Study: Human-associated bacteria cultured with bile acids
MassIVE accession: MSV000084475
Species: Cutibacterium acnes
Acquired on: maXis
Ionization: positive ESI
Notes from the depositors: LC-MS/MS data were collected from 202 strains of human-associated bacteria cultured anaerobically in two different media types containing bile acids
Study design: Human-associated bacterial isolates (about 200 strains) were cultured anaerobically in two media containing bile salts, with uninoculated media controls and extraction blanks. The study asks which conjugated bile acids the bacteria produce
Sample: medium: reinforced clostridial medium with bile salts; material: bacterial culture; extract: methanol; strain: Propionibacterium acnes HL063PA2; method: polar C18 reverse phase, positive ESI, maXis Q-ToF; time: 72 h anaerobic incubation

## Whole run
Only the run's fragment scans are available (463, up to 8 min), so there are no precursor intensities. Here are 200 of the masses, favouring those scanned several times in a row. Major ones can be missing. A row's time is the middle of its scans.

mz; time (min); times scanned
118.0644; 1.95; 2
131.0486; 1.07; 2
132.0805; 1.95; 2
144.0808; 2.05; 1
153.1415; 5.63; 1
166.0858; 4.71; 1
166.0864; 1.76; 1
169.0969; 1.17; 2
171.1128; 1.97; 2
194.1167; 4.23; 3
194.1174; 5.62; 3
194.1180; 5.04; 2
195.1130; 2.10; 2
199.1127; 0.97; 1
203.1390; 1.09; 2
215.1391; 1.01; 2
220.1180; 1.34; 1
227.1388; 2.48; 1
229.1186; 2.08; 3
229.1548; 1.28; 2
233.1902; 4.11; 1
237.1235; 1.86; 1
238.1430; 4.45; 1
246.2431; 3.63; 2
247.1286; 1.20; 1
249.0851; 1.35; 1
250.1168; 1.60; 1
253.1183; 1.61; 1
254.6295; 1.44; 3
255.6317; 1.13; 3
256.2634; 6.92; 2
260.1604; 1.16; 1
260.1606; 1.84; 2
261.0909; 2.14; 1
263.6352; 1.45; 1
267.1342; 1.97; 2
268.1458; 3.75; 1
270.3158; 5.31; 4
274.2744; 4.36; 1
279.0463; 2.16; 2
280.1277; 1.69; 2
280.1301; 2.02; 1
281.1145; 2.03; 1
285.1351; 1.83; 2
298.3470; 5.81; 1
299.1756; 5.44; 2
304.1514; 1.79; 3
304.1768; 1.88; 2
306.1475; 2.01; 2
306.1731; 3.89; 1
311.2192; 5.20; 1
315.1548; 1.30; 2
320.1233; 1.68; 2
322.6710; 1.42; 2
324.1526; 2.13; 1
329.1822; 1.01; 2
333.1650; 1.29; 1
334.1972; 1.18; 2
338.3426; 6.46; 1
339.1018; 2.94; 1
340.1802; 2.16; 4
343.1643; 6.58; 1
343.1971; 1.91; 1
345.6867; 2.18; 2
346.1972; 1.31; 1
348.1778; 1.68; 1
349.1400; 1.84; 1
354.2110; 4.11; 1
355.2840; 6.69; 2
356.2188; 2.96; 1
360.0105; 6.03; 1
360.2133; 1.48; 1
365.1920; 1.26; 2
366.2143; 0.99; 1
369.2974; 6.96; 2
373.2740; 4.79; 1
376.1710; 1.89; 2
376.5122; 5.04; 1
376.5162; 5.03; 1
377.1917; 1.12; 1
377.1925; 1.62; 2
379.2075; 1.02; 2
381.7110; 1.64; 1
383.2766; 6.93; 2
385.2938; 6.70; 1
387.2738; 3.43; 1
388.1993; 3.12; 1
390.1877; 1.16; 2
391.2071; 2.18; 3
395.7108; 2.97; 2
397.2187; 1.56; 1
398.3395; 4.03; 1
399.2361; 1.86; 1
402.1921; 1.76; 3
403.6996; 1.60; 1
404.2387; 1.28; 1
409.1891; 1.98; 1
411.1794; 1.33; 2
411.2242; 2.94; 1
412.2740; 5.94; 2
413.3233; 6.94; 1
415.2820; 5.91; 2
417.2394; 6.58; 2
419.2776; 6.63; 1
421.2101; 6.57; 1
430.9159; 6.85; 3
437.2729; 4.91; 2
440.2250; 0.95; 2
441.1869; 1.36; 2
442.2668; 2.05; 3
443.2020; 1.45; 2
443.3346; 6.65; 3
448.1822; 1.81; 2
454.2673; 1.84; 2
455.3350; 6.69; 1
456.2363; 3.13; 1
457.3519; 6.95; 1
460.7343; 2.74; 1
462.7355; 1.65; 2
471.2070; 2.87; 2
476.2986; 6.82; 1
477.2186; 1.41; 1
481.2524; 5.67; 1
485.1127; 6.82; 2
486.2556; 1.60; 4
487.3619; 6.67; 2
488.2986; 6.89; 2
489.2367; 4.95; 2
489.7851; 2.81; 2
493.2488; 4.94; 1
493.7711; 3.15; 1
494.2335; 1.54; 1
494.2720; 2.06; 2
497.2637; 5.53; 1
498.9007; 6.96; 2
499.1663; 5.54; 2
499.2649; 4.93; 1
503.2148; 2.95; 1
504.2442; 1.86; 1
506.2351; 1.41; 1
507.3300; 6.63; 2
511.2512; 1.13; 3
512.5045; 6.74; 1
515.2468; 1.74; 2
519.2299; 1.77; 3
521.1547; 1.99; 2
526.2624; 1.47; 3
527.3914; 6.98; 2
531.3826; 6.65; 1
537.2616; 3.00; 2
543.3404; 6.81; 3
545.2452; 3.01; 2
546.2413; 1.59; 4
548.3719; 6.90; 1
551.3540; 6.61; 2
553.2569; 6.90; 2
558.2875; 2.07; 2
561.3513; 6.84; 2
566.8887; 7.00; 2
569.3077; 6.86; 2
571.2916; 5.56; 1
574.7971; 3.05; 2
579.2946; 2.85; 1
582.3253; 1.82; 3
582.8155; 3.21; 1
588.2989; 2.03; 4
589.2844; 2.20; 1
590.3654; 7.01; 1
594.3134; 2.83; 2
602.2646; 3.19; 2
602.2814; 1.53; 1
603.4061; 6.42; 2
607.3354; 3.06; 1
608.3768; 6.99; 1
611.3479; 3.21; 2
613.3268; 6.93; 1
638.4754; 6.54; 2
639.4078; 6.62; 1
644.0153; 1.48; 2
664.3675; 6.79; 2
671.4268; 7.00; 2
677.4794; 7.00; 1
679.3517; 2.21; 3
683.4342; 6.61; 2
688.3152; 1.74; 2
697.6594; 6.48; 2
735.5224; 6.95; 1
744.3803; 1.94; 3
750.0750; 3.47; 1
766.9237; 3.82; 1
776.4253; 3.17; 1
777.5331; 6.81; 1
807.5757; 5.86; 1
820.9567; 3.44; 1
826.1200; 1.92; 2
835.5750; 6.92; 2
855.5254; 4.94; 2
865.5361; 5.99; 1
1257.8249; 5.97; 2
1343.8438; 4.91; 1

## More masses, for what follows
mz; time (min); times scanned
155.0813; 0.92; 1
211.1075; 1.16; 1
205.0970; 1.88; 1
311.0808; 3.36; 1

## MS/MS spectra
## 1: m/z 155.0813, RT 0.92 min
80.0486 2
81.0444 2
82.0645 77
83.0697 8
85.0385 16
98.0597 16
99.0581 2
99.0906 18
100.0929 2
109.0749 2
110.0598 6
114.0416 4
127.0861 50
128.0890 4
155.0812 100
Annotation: [M+H]+ of C7H10N2O2; probably Cyclo-prolylglycine, O=C1NCC(=O)N2CCCC12 or a near isomer. Likely class: Carboxylic acids and derivatives.
Assigned peaks:
155.0812: C7H11N2O2+ (precursor)
127.0861: C6H11N2O+ (loss of CO)
110.0598: C6H8NO+ (loss of CH3NO)
99.0906: C5H11N2+ (loss of C2O2)
98.0597: C5H8NO+ (loss of C2H3NO)
85.0385: C3H5N2O+ (loss of C4H6O)
82.0645: C5H8N+ (loss of C2H3NO2)

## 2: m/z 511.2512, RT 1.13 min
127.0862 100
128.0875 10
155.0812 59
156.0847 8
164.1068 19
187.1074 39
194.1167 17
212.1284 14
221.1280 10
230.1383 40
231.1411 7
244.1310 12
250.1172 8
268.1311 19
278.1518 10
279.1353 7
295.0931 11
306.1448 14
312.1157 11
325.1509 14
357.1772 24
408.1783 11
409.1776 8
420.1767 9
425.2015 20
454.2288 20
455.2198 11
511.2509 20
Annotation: [M+H]+ of C22H34N6O8; a weak lead is CC(NC(=O)C1CCCN1C(=O)CNC(=O)C1CC(O)CN1C(=O)C1CCCN1C(=O)CN)C(=O)O or something close to it.
Assigned peaks:
511.2509: C22H35N6O8+ (precursor)
454.2288: C20H32N5O7+ (loss of C2H3NO)
425.2015: C19H29N4O7+ (loss of C3H6N2O)
420.1767: C20H26N3O7+ (loss of C2H9N3O)
357.1772: C15H25N4O6+
325.1509: C14H21N4O5+
312.1157: C8H18N5O8+
306.1448: C15H20N3O4+
295.0931: C13H15N2O6+
279.1353: C15H15N6+
250.1172: C12H16N3O3+
221.1280: C12H17N2O2+
212.1284: C11H18NO3+
194.1167: C11H16NO2+
187.1074: C8H15N2O3+
164.1068: C10H14NO+
155.0812: C7H11N2O2+
127.0862: C6H11N2O+

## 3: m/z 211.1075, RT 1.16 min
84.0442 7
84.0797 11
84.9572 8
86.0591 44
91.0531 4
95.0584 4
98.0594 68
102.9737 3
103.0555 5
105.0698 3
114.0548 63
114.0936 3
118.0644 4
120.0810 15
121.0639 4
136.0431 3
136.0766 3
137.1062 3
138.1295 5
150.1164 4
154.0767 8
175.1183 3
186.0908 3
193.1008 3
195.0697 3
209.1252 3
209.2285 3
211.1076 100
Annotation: [M+H]+ of C10H14N2O3; a weak lead is Cyclic-Pro-hyp, O=C1C2CC(O)CN2C(=O)C2CCCN12 or something close to it. Likely class: Carboxylic acids and derivatives.
Assigned peaks:
211.1076: C10H15N2O3+ (precursor)
137.1062: C8H13N2+ (loss of C2H2O3)
121.0639: C8H9O+ (loss of C2H6N2O2)
120.0810: C8H10N+ (loss of C2H5NO3)
118.0644: C8H8N+ (loss of C2H7NO3)
114.0548: C5H8NO2+ (loss of C5H7NO)
105.0698: C8H9+
98.0594: C5H8NO+
91.0531: C7H7+
86.0591: C4H8NO+
84.0797: C5H10N+
84.0442: C4H6NO+

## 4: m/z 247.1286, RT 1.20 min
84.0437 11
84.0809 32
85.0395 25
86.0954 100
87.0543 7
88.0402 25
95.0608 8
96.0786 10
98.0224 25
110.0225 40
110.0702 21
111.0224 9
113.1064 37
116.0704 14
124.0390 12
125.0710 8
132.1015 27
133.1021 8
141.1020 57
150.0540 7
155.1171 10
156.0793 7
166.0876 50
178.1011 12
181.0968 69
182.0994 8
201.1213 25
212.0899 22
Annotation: [M+H]+ of C10H18N2O5; a weak lead is aspartylleucine, CC(C)CC(NC(=O)C(N)CC(=O)O)C(=O)O or something close to it. Likely class: Carboxylic acids and derivatives.
Assigned peaks:
181.0968: C9H13N2O2+
155.1171: C8H15N2O+ (loss of C2H4O4)
150.0540: C8H8NO2+
141.1020: C7H13N2O+
132.1015: C6H14NO2+
125.0710: C6H9N2O+
124.0390: C6H6NO2+
116.0704: C5H10NO2+
113.1064: C6H13N2+
110.0225: C5H4NO2+
95.0608: C5H7N2+
87.0543: C3H7N2O+
86.0954: C5H12N+
85.0395: C3H5N2O+
84.0809: C5H10N+
84.0437: C4H6NO+

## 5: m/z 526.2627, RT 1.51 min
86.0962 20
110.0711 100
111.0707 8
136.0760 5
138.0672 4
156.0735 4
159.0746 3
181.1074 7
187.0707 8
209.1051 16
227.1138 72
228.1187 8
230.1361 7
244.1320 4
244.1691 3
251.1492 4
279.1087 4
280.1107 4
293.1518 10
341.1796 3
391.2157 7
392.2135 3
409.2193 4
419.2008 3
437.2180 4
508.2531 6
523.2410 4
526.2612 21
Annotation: C22H36N7O8+; most likely C22H35N7O8 as [M+H]+. No structure assigned. Likely class: Polypeptides.
Assigned peaks:
526.2612: C22H36N7O8+ (precursor)
508.2531: C22H34N7O7+ (loss of H2O)
230.1361: C7H16N7O2+
227.1138: C9H15N4O3+
209.1051: C11H15NO3+•
187.0707: C7H11N2O4+
136.0760: C8H10NO+
110.0711: C5H8N3+
86.0962: C5H12N+
Chance of each structure for C22H35N7O8 [M+H]+:
CCC(C)C(NC(=O)CNC(=O)C(N)CCC(=O)O)C(=O)NC(Cc1cnc[nH]1)C(=O)NC(C)C(=O)O (in silico), p=0.14
CC(C)CC(NC(=O)CNC(=O)C(N)CCC(=O)O)C(=O)NC(Cc1cnc[nH]1)C(=O)NC(C)C(=O)O, p=0.08
none of these, p=0.78

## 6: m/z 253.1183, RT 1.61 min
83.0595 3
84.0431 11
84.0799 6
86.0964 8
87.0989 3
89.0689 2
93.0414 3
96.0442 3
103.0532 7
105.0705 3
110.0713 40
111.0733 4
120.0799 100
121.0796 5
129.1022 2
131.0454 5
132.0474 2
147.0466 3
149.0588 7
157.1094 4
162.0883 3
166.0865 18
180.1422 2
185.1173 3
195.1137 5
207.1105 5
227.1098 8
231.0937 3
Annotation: [M+H]+ of C12H16N2O4; a weak lead is Ser-phe, NC(CO)C(=O)NC(Cc1ccccc1)C(=O)O or something close to it. Likely class: Carboxylic acids and derivatives.
Assigned peaks:
166.0865: C9H12NO2+ (loss of C3H5NO2)
149.0588: C9H9O2+
131.0454: C4H7N2O3+
120.0799: C8H10N+
103.0532: C8H7+
86.0964: C5H12N+
84.0799: C5H10N+

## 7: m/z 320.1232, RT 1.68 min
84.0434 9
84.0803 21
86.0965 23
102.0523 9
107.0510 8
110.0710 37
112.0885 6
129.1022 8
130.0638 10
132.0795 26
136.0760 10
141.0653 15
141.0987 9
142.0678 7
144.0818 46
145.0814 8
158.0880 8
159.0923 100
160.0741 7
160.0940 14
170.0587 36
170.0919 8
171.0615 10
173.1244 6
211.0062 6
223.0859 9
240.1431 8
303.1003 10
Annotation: [M+H]+ of C15H17N3O5; probably Tryptophyl-Aspartate, NC(Cc1c[nH]c2ccccc12)C(=O)NC(CC(=O)O)C(=O)O or a near isomer. Likely class: Carboxylic acids and derivatives.
Assigned peaks:
223.0859: C14H11N2O+
170.0919: C7H12N3O2+
170.0587: C11H8NO+
159.0923: C10H11N2+
141.0653: C6H9N2O2+
136.0760: C8H10NO+
129.1022: C6H13N2O+
110.0710: C5H8N3+
86.0965: C5H12N+
84.0803: C5H10N+
84.0434: C4H6NO+

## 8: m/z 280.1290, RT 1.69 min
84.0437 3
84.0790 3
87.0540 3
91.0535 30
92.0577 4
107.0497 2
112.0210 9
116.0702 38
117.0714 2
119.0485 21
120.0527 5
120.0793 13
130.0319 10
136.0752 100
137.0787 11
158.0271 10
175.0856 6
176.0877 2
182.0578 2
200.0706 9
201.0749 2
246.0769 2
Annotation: [M+H]+ of C13H17N3O4; a weak lead is asparaginyl-phenylalanine, NC(=O)CC(N)C(=O)NC(Cc1ccccc1)C(=O)O or something close to it. Likely class: Carboxylic acids and derivatives.
Assigned peaks:
200.0706: C12H10NO2+
175.0856: C10H11N2O+
136.0752: C8H10NO+
119.0485: C8H7O+
116.0702: C5H10NO2+
91.0535: C7H7+

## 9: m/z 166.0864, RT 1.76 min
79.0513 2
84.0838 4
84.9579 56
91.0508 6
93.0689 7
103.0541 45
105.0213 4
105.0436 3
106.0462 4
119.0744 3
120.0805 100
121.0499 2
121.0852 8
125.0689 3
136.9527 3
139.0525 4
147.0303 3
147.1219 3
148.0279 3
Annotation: [M+H]+ of C9H11NO2; best candidate, uncertain: Phenylalanine, NC(Cc1ccccc1)C(=O)O.
Assigned peaks:
120.0805: C8H10N+ (loss of CH2O2)
103.0541: C8H7+ (loss of CH5NO2)
93.0689: C7H9+ (loss of C2H3NO2)
Chance of each structure for C9H11NO2 [M+H]+:
Phenylalanine, NC(Cc1ccccc1)C(=O)O, p=0.59
none of these, p=0.41

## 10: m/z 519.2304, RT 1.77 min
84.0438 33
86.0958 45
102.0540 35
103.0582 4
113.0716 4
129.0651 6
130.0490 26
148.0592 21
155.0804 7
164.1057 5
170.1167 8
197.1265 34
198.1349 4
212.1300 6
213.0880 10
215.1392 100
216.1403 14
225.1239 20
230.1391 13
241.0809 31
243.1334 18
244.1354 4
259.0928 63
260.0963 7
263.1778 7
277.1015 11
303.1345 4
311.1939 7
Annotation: C21H35N4O11+; most likely C21H34N4O11 as [M+H]+. No structure assigned. Likely class: Polypeptides.
Assigned peaks:
277.1015: C10H17N2O7+
259.0928: C10H15N2O6+
243.1334: C11H19N2O4+
241.0809: C10H13N2O5+
230.1391: C11H20NO4+
225.1239: C11H17N2O3+
215.1392: C10H19N2O3+
213.0880: C12H11N3O+•
170.1167: C9H16NO2+
155.0804: C7H11N2O2+
130.0490: C5H8NO3+
129.0651: C5H9N2O2+
113.0716: C5H9N2O+
102.0540: C4H8NO2+
86.0958: C5H12N+
84.0438: C4H6NO+
Chance of each structure for C21H34N4O11 [M+H]+:
CC(C)CC(NC(=O)C(N)CCC(=O)O)C(=O)NC(CCC(=O)O)C(=O)NC(CCC(=O)O)C(=O)O (in silico), p=0.15
none of these, p=0.85

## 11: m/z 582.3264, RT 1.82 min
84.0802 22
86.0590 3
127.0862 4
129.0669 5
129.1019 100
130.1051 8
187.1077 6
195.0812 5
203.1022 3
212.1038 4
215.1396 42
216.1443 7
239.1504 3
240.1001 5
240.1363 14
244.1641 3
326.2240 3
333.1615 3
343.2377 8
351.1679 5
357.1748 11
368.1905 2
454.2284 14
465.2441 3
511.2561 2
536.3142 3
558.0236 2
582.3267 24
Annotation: C26H44N7O8+; most likely C26H43N7O8 as [M+H]+. No structure assigned. Likely class: Polypeptides.
Assigned peaks:
582.3267: C26H44N7O8+ (precursor)
454.2284: C20H32N5O7+
343.2377: C21H31N2O2+
215.1396: C10H19N2O3+
195.0812: C14H11O+
187.1077: C8H15N2O3+
129.1019: C6H13N2O+
127.0862: C6H11N2O+
84.0802: C5H10N+

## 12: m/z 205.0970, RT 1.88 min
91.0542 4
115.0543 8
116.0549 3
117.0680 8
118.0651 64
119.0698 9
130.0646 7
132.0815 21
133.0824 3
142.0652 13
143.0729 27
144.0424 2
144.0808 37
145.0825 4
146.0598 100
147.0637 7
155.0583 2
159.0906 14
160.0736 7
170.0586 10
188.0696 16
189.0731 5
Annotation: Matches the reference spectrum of Tryptophan. Formula C11H12N2O2, ion [M+H]+, structure NC(Cc1c[nH]c2ccccc12)C(=O)O.
Assigned peaks:
188.0696: C11H10NO2+ (loss of NH3)
159.0906: C10H11N2+ tryptophan immonium
146.0598: C9H8NO+ (loss of C2H5NO)
144.0808: C10H10N+ (loss of CH3NO2)
143.0729: C10H9N+•
142.0652: C10H8N+ (loss of CH5NO2)
132.0815: C9H10N+ (*Cc1c[nH]c2ccccc12)
130.0646: C9H8N+ indolylmethyl (quinolinium)
118.0651: C8H8N+ (*c1c[nH]c2ccccc12)
115.0543: C9H7+ (loss of C2H6N2O2)
91.0542: C7H7+

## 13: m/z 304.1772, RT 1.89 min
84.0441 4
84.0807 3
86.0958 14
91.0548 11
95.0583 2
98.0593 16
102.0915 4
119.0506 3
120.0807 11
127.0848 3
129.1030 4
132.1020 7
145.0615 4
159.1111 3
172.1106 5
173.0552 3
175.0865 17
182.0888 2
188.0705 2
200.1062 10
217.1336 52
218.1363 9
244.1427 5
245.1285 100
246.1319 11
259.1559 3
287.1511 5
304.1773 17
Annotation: [M+H]+ of C15H21N5O2; probably N=C(N)NCCCC1NC(=O)C(Cc2ccccc2)NC1=O or a near isomer. Likely class: Carboxylic acids and derivatives.
Assigned peaks:
304.1773: C15H22N5O2+ (precursor)
287.1511: C15H19N4O2+ (loss of NH3)
245.1285: C14H17N2O2+ (loss of CH5N3)
244.1427: C14H18N3O+ (loss of CH4N2O)
217.1336: C13H17N2O+ (loss of C2H5N3O)
200.1062: C13H14NO+
175.0865: C10H11N2O+
132.1020: C6H14NO2+
120.0807: C8H10N+
98.0593: C5H8NO+
91.0548: C7H7+
86.0958: C5H12N+

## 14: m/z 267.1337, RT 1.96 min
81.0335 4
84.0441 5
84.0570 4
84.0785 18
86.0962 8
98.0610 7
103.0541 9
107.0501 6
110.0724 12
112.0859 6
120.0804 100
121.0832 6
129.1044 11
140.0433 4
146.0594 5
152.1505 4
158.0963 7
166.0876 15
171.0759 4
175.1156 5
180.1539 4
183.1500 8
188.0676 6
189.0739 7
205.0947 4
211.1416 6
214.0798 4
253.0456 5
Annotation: [M+H]+ of C13H18N2O4; a weak lead is H-Thr-Phe-OH, CC(O)C(N)C(=O)NC(Cc1ccccc1)C(=O)O or something close to it.
Assigned peaks:
183.1500: C10H19N2O+ (loss of C3O3)
158.0963: C11H12N+
146.0594: C9H8NO+
120.0804: C8H10N+
103.0541: C8H7+
86.0962: C5H12N+
84.0441: C4H6NO+
81.0335: C5H5O+

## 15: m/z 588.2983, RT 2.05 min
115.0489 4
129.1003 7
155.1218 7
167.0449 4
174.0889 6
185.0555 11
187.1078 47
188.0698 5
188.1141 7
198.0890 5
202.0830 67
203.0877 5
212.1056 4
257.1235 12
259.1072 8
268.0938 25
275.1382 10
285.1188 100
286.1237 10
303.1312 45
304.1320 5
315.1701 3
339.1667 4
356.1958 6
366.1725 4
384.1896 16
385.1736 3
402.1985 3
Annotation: C24H42N7O10+; most likely C24H41N7O10 as [M+H]+. No structure assigned. Likely class: Carboxylic acids and derivatives.
Assigned peaks:
384.1896: C21H26N3O4+
366.1725: C11H24N7O7+
275.1382: C15H19N2O3+
259.1072: C14H15N2O3+
188.0698: C11H10NO2+
187.1078: C8H15N2O3+
185.0555: C7H9N2O4+
167.0449: C7H7N2O3+

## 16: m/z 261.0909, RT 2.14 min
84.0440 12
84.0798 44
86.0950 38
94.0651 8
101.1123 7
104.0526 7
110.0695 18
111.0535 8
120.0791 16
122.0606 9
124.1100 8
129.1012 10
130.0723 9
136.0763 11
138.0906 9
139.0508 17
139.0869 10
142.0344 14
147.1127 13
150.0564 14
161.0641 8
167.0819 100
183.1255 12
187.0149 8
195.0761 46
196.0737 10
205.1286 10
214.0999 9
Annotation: [M+H]+ of C10H16N2O4S; a weak lead is PyroGlu-Met, CSCCC(NC(=O)C1CCC(=O)N1)C(=O)O or something close to it. A better scan would help confirm this.
Assigned peaks:
196.0737: C10H12O4+•
195.0761: C9H11N2O3+
167.0819: C8H11N2O2+ (loss of C2H6O2S)
147.1127: C6H15N2O2+
139.0869: C7H11N2O+
139.0508: C6H7N2O2+
138.0906: C8H12NO+
136.0763: C8H10NO+
129.1012: C6H13N2O+
122.0606: C7H8NO+
104.0526: C4H10NS+
94.0651: C6H8N+
84.0798: C5H10N+
84.0440: C4H6NO+
Chance of each structure for C10H16N2O4S [M+H]+:
PyroGlu-Met, CSCCC(NC(=O)C1CCC(=O)N1)C(=O)O, p=0.11
none of these, p=0.89

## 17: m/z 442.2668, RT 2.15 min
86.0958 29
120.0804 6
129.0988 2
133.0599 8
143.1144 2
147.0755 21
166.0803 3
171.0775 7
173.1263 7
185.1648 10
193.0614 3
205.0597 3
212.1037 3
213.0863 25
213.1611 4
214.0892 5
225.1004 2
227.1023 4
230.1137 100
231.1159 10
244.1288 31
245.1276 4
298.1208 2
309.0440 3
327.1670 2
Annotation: C20H36N5O6+; most likely C20H35N5O6 as [M+H]+. No structure assigned.
Assigned peaks:
244.1288: C10H18N3O4+
230.1137: C9H16N3O4+
227.1023: C10H15N2O4+
213.0863: C9H13N2O4+
185.1648: C10H21N2O+
147.0755: C5H11N2O3+
133.0599: C4H9N2O3+
120.0804: C8H10N+
86.0958: C5H12N+
Chance of each structure for C20H35N5O6 [M+H]+:
CCC(C)C(N)C(=O)NC(C(=O)N1CCCC1C(=O)NC(CC(N)=O)C(=O)O)C(C)C (in silico), p=0.08
CC(C)CC(N)C(=O)NC(C(=O)N1CCCC1C(=O)NC(CC(N)=O)C(=O)O)C(C)C (in silico), p=0.04
none of these, p=0.88

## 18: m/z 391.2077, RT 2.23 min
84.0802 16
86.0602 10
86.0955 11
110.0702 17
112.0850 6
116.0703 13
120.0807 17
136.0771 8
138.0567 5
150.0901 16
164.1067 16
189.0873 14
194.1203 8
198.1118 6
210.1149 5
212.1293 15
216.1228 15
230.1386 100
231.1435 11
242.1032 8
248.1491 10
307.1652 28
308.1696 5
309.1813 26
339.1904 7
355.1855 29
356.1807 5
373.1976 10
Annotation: C17H31N2O8+; most likely C17H30N2O8 as [M+H]+. No structure assigned. A better scan would help confirm this.
Assigned peaks:
373.1976: C17H29N2O7+ (loss of H2O)
355.1855: C17H27N2O6+ (loss of 2 H2O)
309.1813: C16H25N2O4+
307.1652: C16H23N2O4+
248.1491: C11H22NO5+
242.1032: C11H16NO5+
230.1386: C11H20NO4+
216.1228: C10H18NO4+
212.1293: C14H16N2+•
198.1118: C10H16NO3+
189.0873: C7H13N2O4+
164.1067: C10H14NO+
150.0901: C9H12NO+
120.0807: C8H10N+
116.0703: C5H10NO2+
86.0955: C5H12N+
86.0602: C4H8NO+
84.0802: C5H10N+
Chance of each structure for C17H30N2O8 [M+H]+:
CC(C)CC(NCC(=O)C(O)C(O)C(O)CO)C(=O)N1CCCC1C(=O)O (in silico), p=0.16
none of these, p=0.84

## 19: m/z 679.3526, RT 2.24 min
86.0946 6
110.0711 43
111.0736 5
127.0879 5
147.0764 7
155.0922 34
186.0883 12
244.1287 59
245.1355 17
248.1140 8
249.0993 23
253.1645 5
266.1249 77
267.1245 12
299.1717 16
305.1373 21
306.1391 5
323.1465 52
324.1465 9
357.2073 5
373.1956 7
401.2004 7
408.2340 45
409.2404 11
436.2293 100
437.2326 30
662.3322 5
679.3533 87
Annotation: C29H47N10O9+; most likely C29H46N10O9 as [M+H]+. No structure assigned. Likely class: Polypeptides.
Assigned peaks:
679.3533: C29H47N10O9+ (precursor)
305.1373: C17H21O5+
267.1245: C15H15N4O+
266.1249: C11H16N5O3+
248.1140: C11H14N5O2+
245.1355: C8H17N6O3+
155.0922: C6H11N4O+
147.0764: C5H11N2O3+
110.0711: C5H8N3+
Chance of each structure for C29H46N10O9 [M+H]+:
CC(C)CC(NC(=O)CNC(=O)C(CCC(N)=O)NC(=O)C(N)Cc1cnc[nH]1)C(=O)N1CCCC1C(=O)NC(CCC(N)=O)C(=O)O, p=0.46
CCC(C)C(NC(=O)CNC(=O)C(CCC(N)=O)NC(=O)C(N)Cc1cnc[nH]1)C(=O)N1CCCC1C(=O)NC(CCC(N)=O)C(=O)O (in silico), p=0.05
none of these, p=0.49

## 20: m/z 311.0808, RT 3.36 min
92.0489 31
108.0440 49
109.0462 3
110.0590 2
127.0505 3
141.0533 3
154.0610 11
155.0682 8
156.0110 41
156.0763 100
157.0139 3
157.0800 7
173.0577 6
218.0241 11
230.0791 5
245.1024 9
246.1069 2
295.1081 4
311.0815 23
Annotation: Sulfadimethoxine, C12H14N4O4S, [M+H]+, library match (level 2). SMILES COc1cc(NS(=O)(=O)c2ccc(N)cc2)nc(OC)n1 Ambiguous: Sulfadoxine (COc1ncnc(NS(=O)(=O)c2ccc(N)cc2)c1OC) fits too. Belongs to Benzene and substituted derivatives.
Assigned peaks:
311.0815: C12H15N4O4S+ (precursor)
245.1024: C12H13N4O2+ (loss of H2O2S)
218.0241: C9H6N4OS+•
156.0763: C6H10N3O2+
156.0110: C6H6NO2S+
154.0610: C6H8N3O2+
127.0505: C5H7N2O2+
110.0590: C6H8NO+
108.0440: C6H6NO+
92.0489: C6H6N+

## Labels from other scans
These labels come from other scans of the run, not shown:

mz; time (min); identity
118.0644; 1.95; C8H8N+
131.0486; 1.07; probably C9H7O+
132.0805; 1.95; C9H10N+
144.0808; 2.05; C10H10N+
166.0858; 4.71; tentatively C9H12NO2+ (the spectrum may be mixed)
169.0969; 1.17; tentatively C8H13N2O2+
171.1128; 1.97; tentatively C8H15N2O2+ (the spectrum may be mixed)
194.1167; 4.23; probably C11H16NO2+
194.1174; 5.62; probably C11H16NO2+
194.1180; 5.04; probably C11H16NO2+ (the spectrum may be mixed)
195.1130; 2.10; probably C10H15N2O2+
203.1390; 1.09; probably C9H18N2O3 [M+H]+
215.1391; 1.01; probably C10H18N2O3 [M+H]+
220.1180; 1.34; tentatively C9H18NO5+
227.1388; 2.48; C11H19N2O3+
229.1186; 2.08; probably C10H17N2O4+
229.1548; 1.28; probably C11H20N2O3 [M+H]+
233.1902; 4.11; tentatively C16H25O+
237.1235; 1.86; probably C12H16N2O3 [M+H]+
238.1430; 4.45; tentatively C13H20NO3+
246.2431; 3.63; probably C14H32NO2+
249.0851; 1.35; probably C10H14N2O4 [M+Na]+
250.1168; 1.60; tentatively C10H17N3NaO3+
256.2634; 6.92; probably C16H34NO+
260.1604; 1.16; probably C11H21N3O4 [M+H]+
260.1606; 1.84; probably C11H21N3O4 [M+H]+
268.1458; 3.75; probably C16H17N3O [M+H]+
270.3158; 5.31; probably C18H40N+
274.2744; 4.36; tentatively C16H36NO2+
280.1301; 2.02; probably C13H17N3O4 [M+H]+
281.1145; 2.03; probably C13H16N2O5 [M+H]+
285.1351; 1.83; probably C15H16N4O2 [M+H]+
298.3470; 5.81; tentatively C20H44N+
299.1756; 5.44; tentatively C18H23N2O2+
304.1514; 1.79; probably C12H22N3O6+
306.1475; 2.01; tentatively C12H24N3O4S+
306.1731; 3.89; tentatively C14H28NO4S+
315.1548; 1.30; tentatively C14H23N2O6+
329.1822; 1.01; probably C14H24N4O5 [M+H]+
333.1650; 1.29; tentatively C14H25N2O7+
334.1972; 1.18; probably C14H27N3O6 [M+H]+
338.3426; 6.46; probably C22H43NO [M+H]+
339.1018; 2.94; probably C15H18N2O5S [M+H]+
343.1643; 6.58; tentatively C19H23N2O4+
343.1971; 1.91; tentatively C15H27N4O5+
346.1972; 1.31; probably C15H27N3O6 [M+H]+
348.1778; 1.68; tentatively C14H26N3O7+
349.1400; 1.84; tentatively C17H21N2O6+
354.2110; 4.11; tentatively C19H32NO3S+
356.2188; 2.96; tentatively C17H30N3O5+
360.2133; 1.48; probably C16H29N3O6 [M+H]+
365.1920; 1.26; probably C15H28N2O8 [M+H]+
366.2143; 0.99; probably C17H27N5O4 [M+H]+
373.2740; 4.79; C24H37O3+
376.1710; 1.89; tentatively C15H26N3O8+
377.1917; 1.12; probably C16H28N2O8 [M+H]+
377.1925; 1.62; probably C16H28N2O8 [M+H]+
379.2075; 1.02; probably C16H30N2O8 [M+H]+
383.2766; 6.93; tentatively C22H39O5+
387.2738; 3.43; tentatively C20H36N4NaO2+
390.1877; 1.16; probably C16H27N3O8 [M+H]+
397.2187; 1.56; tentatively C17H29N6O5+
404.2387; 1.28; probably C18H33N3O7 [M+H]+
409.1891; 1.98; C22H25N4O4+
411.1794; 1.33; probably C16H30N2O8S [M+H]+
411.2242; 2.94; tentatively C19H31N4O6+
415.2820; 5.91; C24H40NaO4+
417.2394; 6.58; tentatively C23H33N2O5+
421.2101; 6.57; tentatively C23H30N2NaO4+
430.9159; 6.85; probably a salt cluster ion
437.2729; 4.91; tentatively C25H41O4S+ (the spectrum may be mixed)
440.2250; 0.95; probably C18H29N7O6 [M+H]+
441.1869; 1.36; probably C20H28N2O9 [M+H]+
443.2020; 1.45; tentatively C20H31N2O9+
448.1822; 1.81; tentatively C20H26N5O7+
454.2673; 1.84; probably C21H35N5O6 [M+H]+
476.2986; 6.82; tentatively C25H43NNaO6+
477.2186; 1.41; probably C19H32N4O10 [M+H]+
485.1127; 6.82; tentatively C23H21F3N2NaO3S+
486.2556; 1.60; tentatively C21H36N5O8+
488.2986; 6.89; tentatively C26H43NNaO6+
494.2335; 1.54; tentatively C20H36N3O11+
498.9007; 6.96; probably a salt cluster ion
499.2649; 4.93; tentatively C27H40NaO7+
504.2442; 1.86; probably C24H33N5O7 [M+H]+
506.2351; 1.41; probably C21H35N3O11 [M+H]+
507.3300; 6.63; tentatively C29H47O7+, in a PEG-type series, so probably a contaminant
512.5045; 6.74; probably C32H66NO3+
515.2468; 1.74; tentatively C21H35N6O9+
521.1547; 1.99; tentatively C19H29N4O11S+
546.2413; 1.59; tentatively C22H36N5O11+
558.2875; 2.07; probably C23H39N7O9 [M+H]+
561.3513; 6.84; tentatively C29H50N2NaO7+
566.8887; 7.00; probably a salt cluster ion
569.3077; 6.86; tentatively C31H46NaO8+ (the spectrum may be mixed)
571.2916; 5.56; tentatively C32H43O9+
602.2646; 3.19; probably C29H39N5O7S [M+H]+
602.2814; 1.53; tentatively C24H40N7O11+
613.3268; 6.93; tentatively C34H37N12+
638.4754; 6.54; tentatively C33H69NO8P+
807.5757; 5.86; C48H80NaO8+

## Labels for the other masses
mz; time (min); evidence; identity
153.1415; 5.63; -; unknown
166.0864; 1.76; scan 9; tentatively Phenylalanine, C9H11NO2 [M+H]+
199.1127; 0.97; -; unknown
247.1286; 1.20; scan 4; tentatively aspartylleucine or an isomer, C10H18N2O5 [M+H]+
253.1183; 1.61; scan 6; tentatively Ser-phe or an isomer, C12H16N2O4 [M+H]+
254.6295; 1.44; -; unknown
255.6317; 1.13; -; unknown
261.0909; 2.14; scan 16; tentatively PyroGlu-Met or an isomer, C10H16N2O4S [M+H]+
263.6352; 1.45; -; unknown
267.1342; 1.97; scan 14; tentatively H-Thr-Phe-OH or an isomer, C13H18N2O4 [M+H]+
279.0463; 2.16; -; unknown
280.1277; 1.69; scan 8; tentatively asparaginyl-phenylalanine or an isomer, C13H17N3O4 [M+H]+
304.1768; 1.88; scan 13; likely N=C(N)NCCCC1NC(=O)C(Cc2ccccc2)NC1=O or an isomer, C15H21N5O2 [M+H]+
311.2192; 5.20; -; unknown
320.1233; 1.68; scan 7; likely Tryptophyl-Aspartate or an isomer, C15H17N3O5 [M+H]+
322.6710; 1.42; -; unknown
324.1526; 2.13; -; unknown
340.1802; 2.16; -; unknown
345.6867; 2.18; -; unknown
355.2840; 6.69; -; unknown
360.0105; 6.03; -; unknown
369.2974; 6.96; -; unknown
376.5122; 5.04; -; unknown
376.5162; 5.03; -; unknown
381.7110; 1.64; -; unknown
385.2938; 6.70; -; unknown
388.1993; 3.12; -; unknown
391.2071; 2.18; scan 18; probably C17H30N2O8 [M+H]+
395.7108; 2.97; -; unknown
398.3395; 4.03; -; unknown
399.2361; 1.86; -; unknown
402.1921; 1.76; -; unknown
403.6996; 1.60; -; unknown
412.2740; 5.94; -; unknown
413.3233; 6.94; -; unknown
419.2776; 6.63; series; likely a PEG-type polymer or detergent, one of a series with steps of C2H4O
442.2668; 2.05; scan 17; probably C20H35N5O6 [M+H]+
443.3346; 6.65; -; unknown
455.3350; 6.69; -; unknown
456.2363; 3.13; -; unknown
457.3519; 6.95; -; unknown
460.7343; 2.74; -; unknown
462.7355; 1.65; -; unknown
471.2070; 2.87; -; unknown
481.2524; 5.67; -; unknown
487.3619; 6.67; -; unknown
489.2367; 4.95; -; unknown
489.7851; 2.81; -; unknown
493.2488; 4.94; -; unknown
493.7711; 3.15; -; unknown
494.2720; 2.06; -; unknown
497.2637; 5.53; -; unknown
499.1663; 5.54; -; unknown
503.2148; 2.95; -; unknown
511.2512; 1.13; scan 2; tentatively CC(NC(=O)C1CCCN1C(=O)CNC(=O)C1CC(O)CN1C(=O)C1CCCN1C(=O)CN)C(=O)O or an isomer, C22H34N6O8 [M+H]+
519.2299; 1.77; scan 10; probably C21H34N4O11 [M+H]+
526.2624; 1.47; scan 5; probably C22H35N7O8 [M+H]+
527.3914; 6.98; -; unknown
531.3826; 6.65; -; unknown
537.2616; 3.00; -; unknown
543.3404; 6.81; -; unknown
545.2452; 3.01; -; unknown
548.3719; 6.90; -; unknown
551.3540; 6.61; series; likely a PEG-type polymer or detergent, one of a series with steps of C2H4O
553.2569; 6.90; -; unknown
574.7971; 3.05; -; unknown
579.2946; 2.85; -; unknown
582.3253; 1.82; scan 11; probably C26H43N7O8 [M+H]+
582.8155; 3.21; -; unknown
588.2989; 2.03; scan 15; probably C24H41N7O10 [M+H]+
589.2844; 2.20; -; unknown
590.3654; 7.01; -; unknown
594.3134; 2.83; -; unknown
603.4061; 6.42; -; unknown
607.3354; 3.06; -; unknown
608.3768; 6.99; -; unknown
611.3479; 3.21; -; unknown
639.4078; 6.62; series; likely a PEG-type polymer or detergent, one of a series with steps of C2H4O
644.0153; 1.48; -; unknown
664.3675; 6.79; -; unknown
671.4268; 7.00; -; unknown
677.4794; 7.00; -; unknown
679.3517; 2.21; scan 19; probably C29H46N10O9 [M+H]+
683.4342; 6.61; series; likely a PEG-type polymer or detergent, one of a series with steps of C2H4O
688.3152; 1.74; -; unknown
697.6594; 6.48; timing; probably [2M+Na]+ of the molecule that gives 338.3426 (C22H43NO)
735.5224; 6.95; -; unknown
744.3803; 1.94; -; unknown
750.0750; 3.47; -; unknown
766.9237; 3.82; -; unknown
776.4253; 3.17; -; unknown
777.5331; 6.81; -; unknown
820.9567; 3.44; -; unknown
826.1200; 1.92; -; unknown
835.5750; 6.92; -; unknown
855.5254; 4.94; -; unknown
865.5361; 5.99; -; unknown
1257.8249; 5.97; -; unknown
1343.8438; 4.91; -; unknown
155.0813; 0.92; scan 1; likely Cyclo-prolylglycine or an isomer, C7H10N2O2 [M+H]+
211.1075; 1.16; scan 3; tentatively Cyclic-Pro-hyp or an isomer, C10H14N2O3 [M+H]+
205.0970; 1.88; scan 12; putatively Tryptophan, C11H12N2O2 [M+H]+
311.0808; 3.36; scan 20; putatively Sulfadimethoxine or an isomer, C12H14N4O4S [M+H]+, often an added standard

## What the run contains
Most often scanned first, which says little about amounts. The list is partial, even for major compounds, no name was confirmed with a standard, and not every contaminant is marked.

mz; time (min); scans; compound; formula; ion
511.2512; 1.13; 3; tentatively CC(NC(=O)C1CCCN1C(=O)CNC(=O)C1CC(O)CN1C(=O)C1CCCN1C(=O)CN)C(=O)O or an isomer; C22H34N6O8; [M+H]+
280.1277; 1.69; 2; tentatively asparaginyl-phenylalanine or an isomer; C13H17N3O4; [M+H]+
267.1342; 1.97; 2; tentatively H-Thr-Phe-OH or an isomer; C13H18N2O4; [M+H]+
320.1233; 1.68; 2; likely Tryptophyl-Aspartate or an isomer; C15H17N3O5; [M+H]+
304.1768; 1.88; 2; likely N=C(N)NCCCC1NC(=O)C(Cc2ccccc2)NC1=O or an isomer; C15H21N5O2; [M+H]+
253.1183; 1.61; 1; tentatively Ser-phe or an isomer; C12H16N2O4; [M+H]+
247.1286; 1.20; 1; tentatively aspartylleucine or an isomer; C10H18N2O5; [M+H]+
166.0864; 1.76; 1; tentatively Phenylalanine; C9H11NO2; [M+H]+
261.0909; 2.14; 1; tentatively PyroGlu-Met or an isomer; C10H16N2O4S; [M+H]+
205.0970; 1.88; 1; putatively Tryptophan; C11H12N2O2; [M+H]+
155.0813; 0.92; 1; likely Cyclo-prolylglycine or an isomer; C7H10N2O2; [M+H]+
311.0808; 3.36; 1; putatively Sulfadimethoxine or an isomer, often an added standard; C12H14N4O4S; [M+H]+
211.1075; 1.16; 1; tentatively Cyclic-Pro-hyp or an isomer; C10H14N2O3; [M+H]+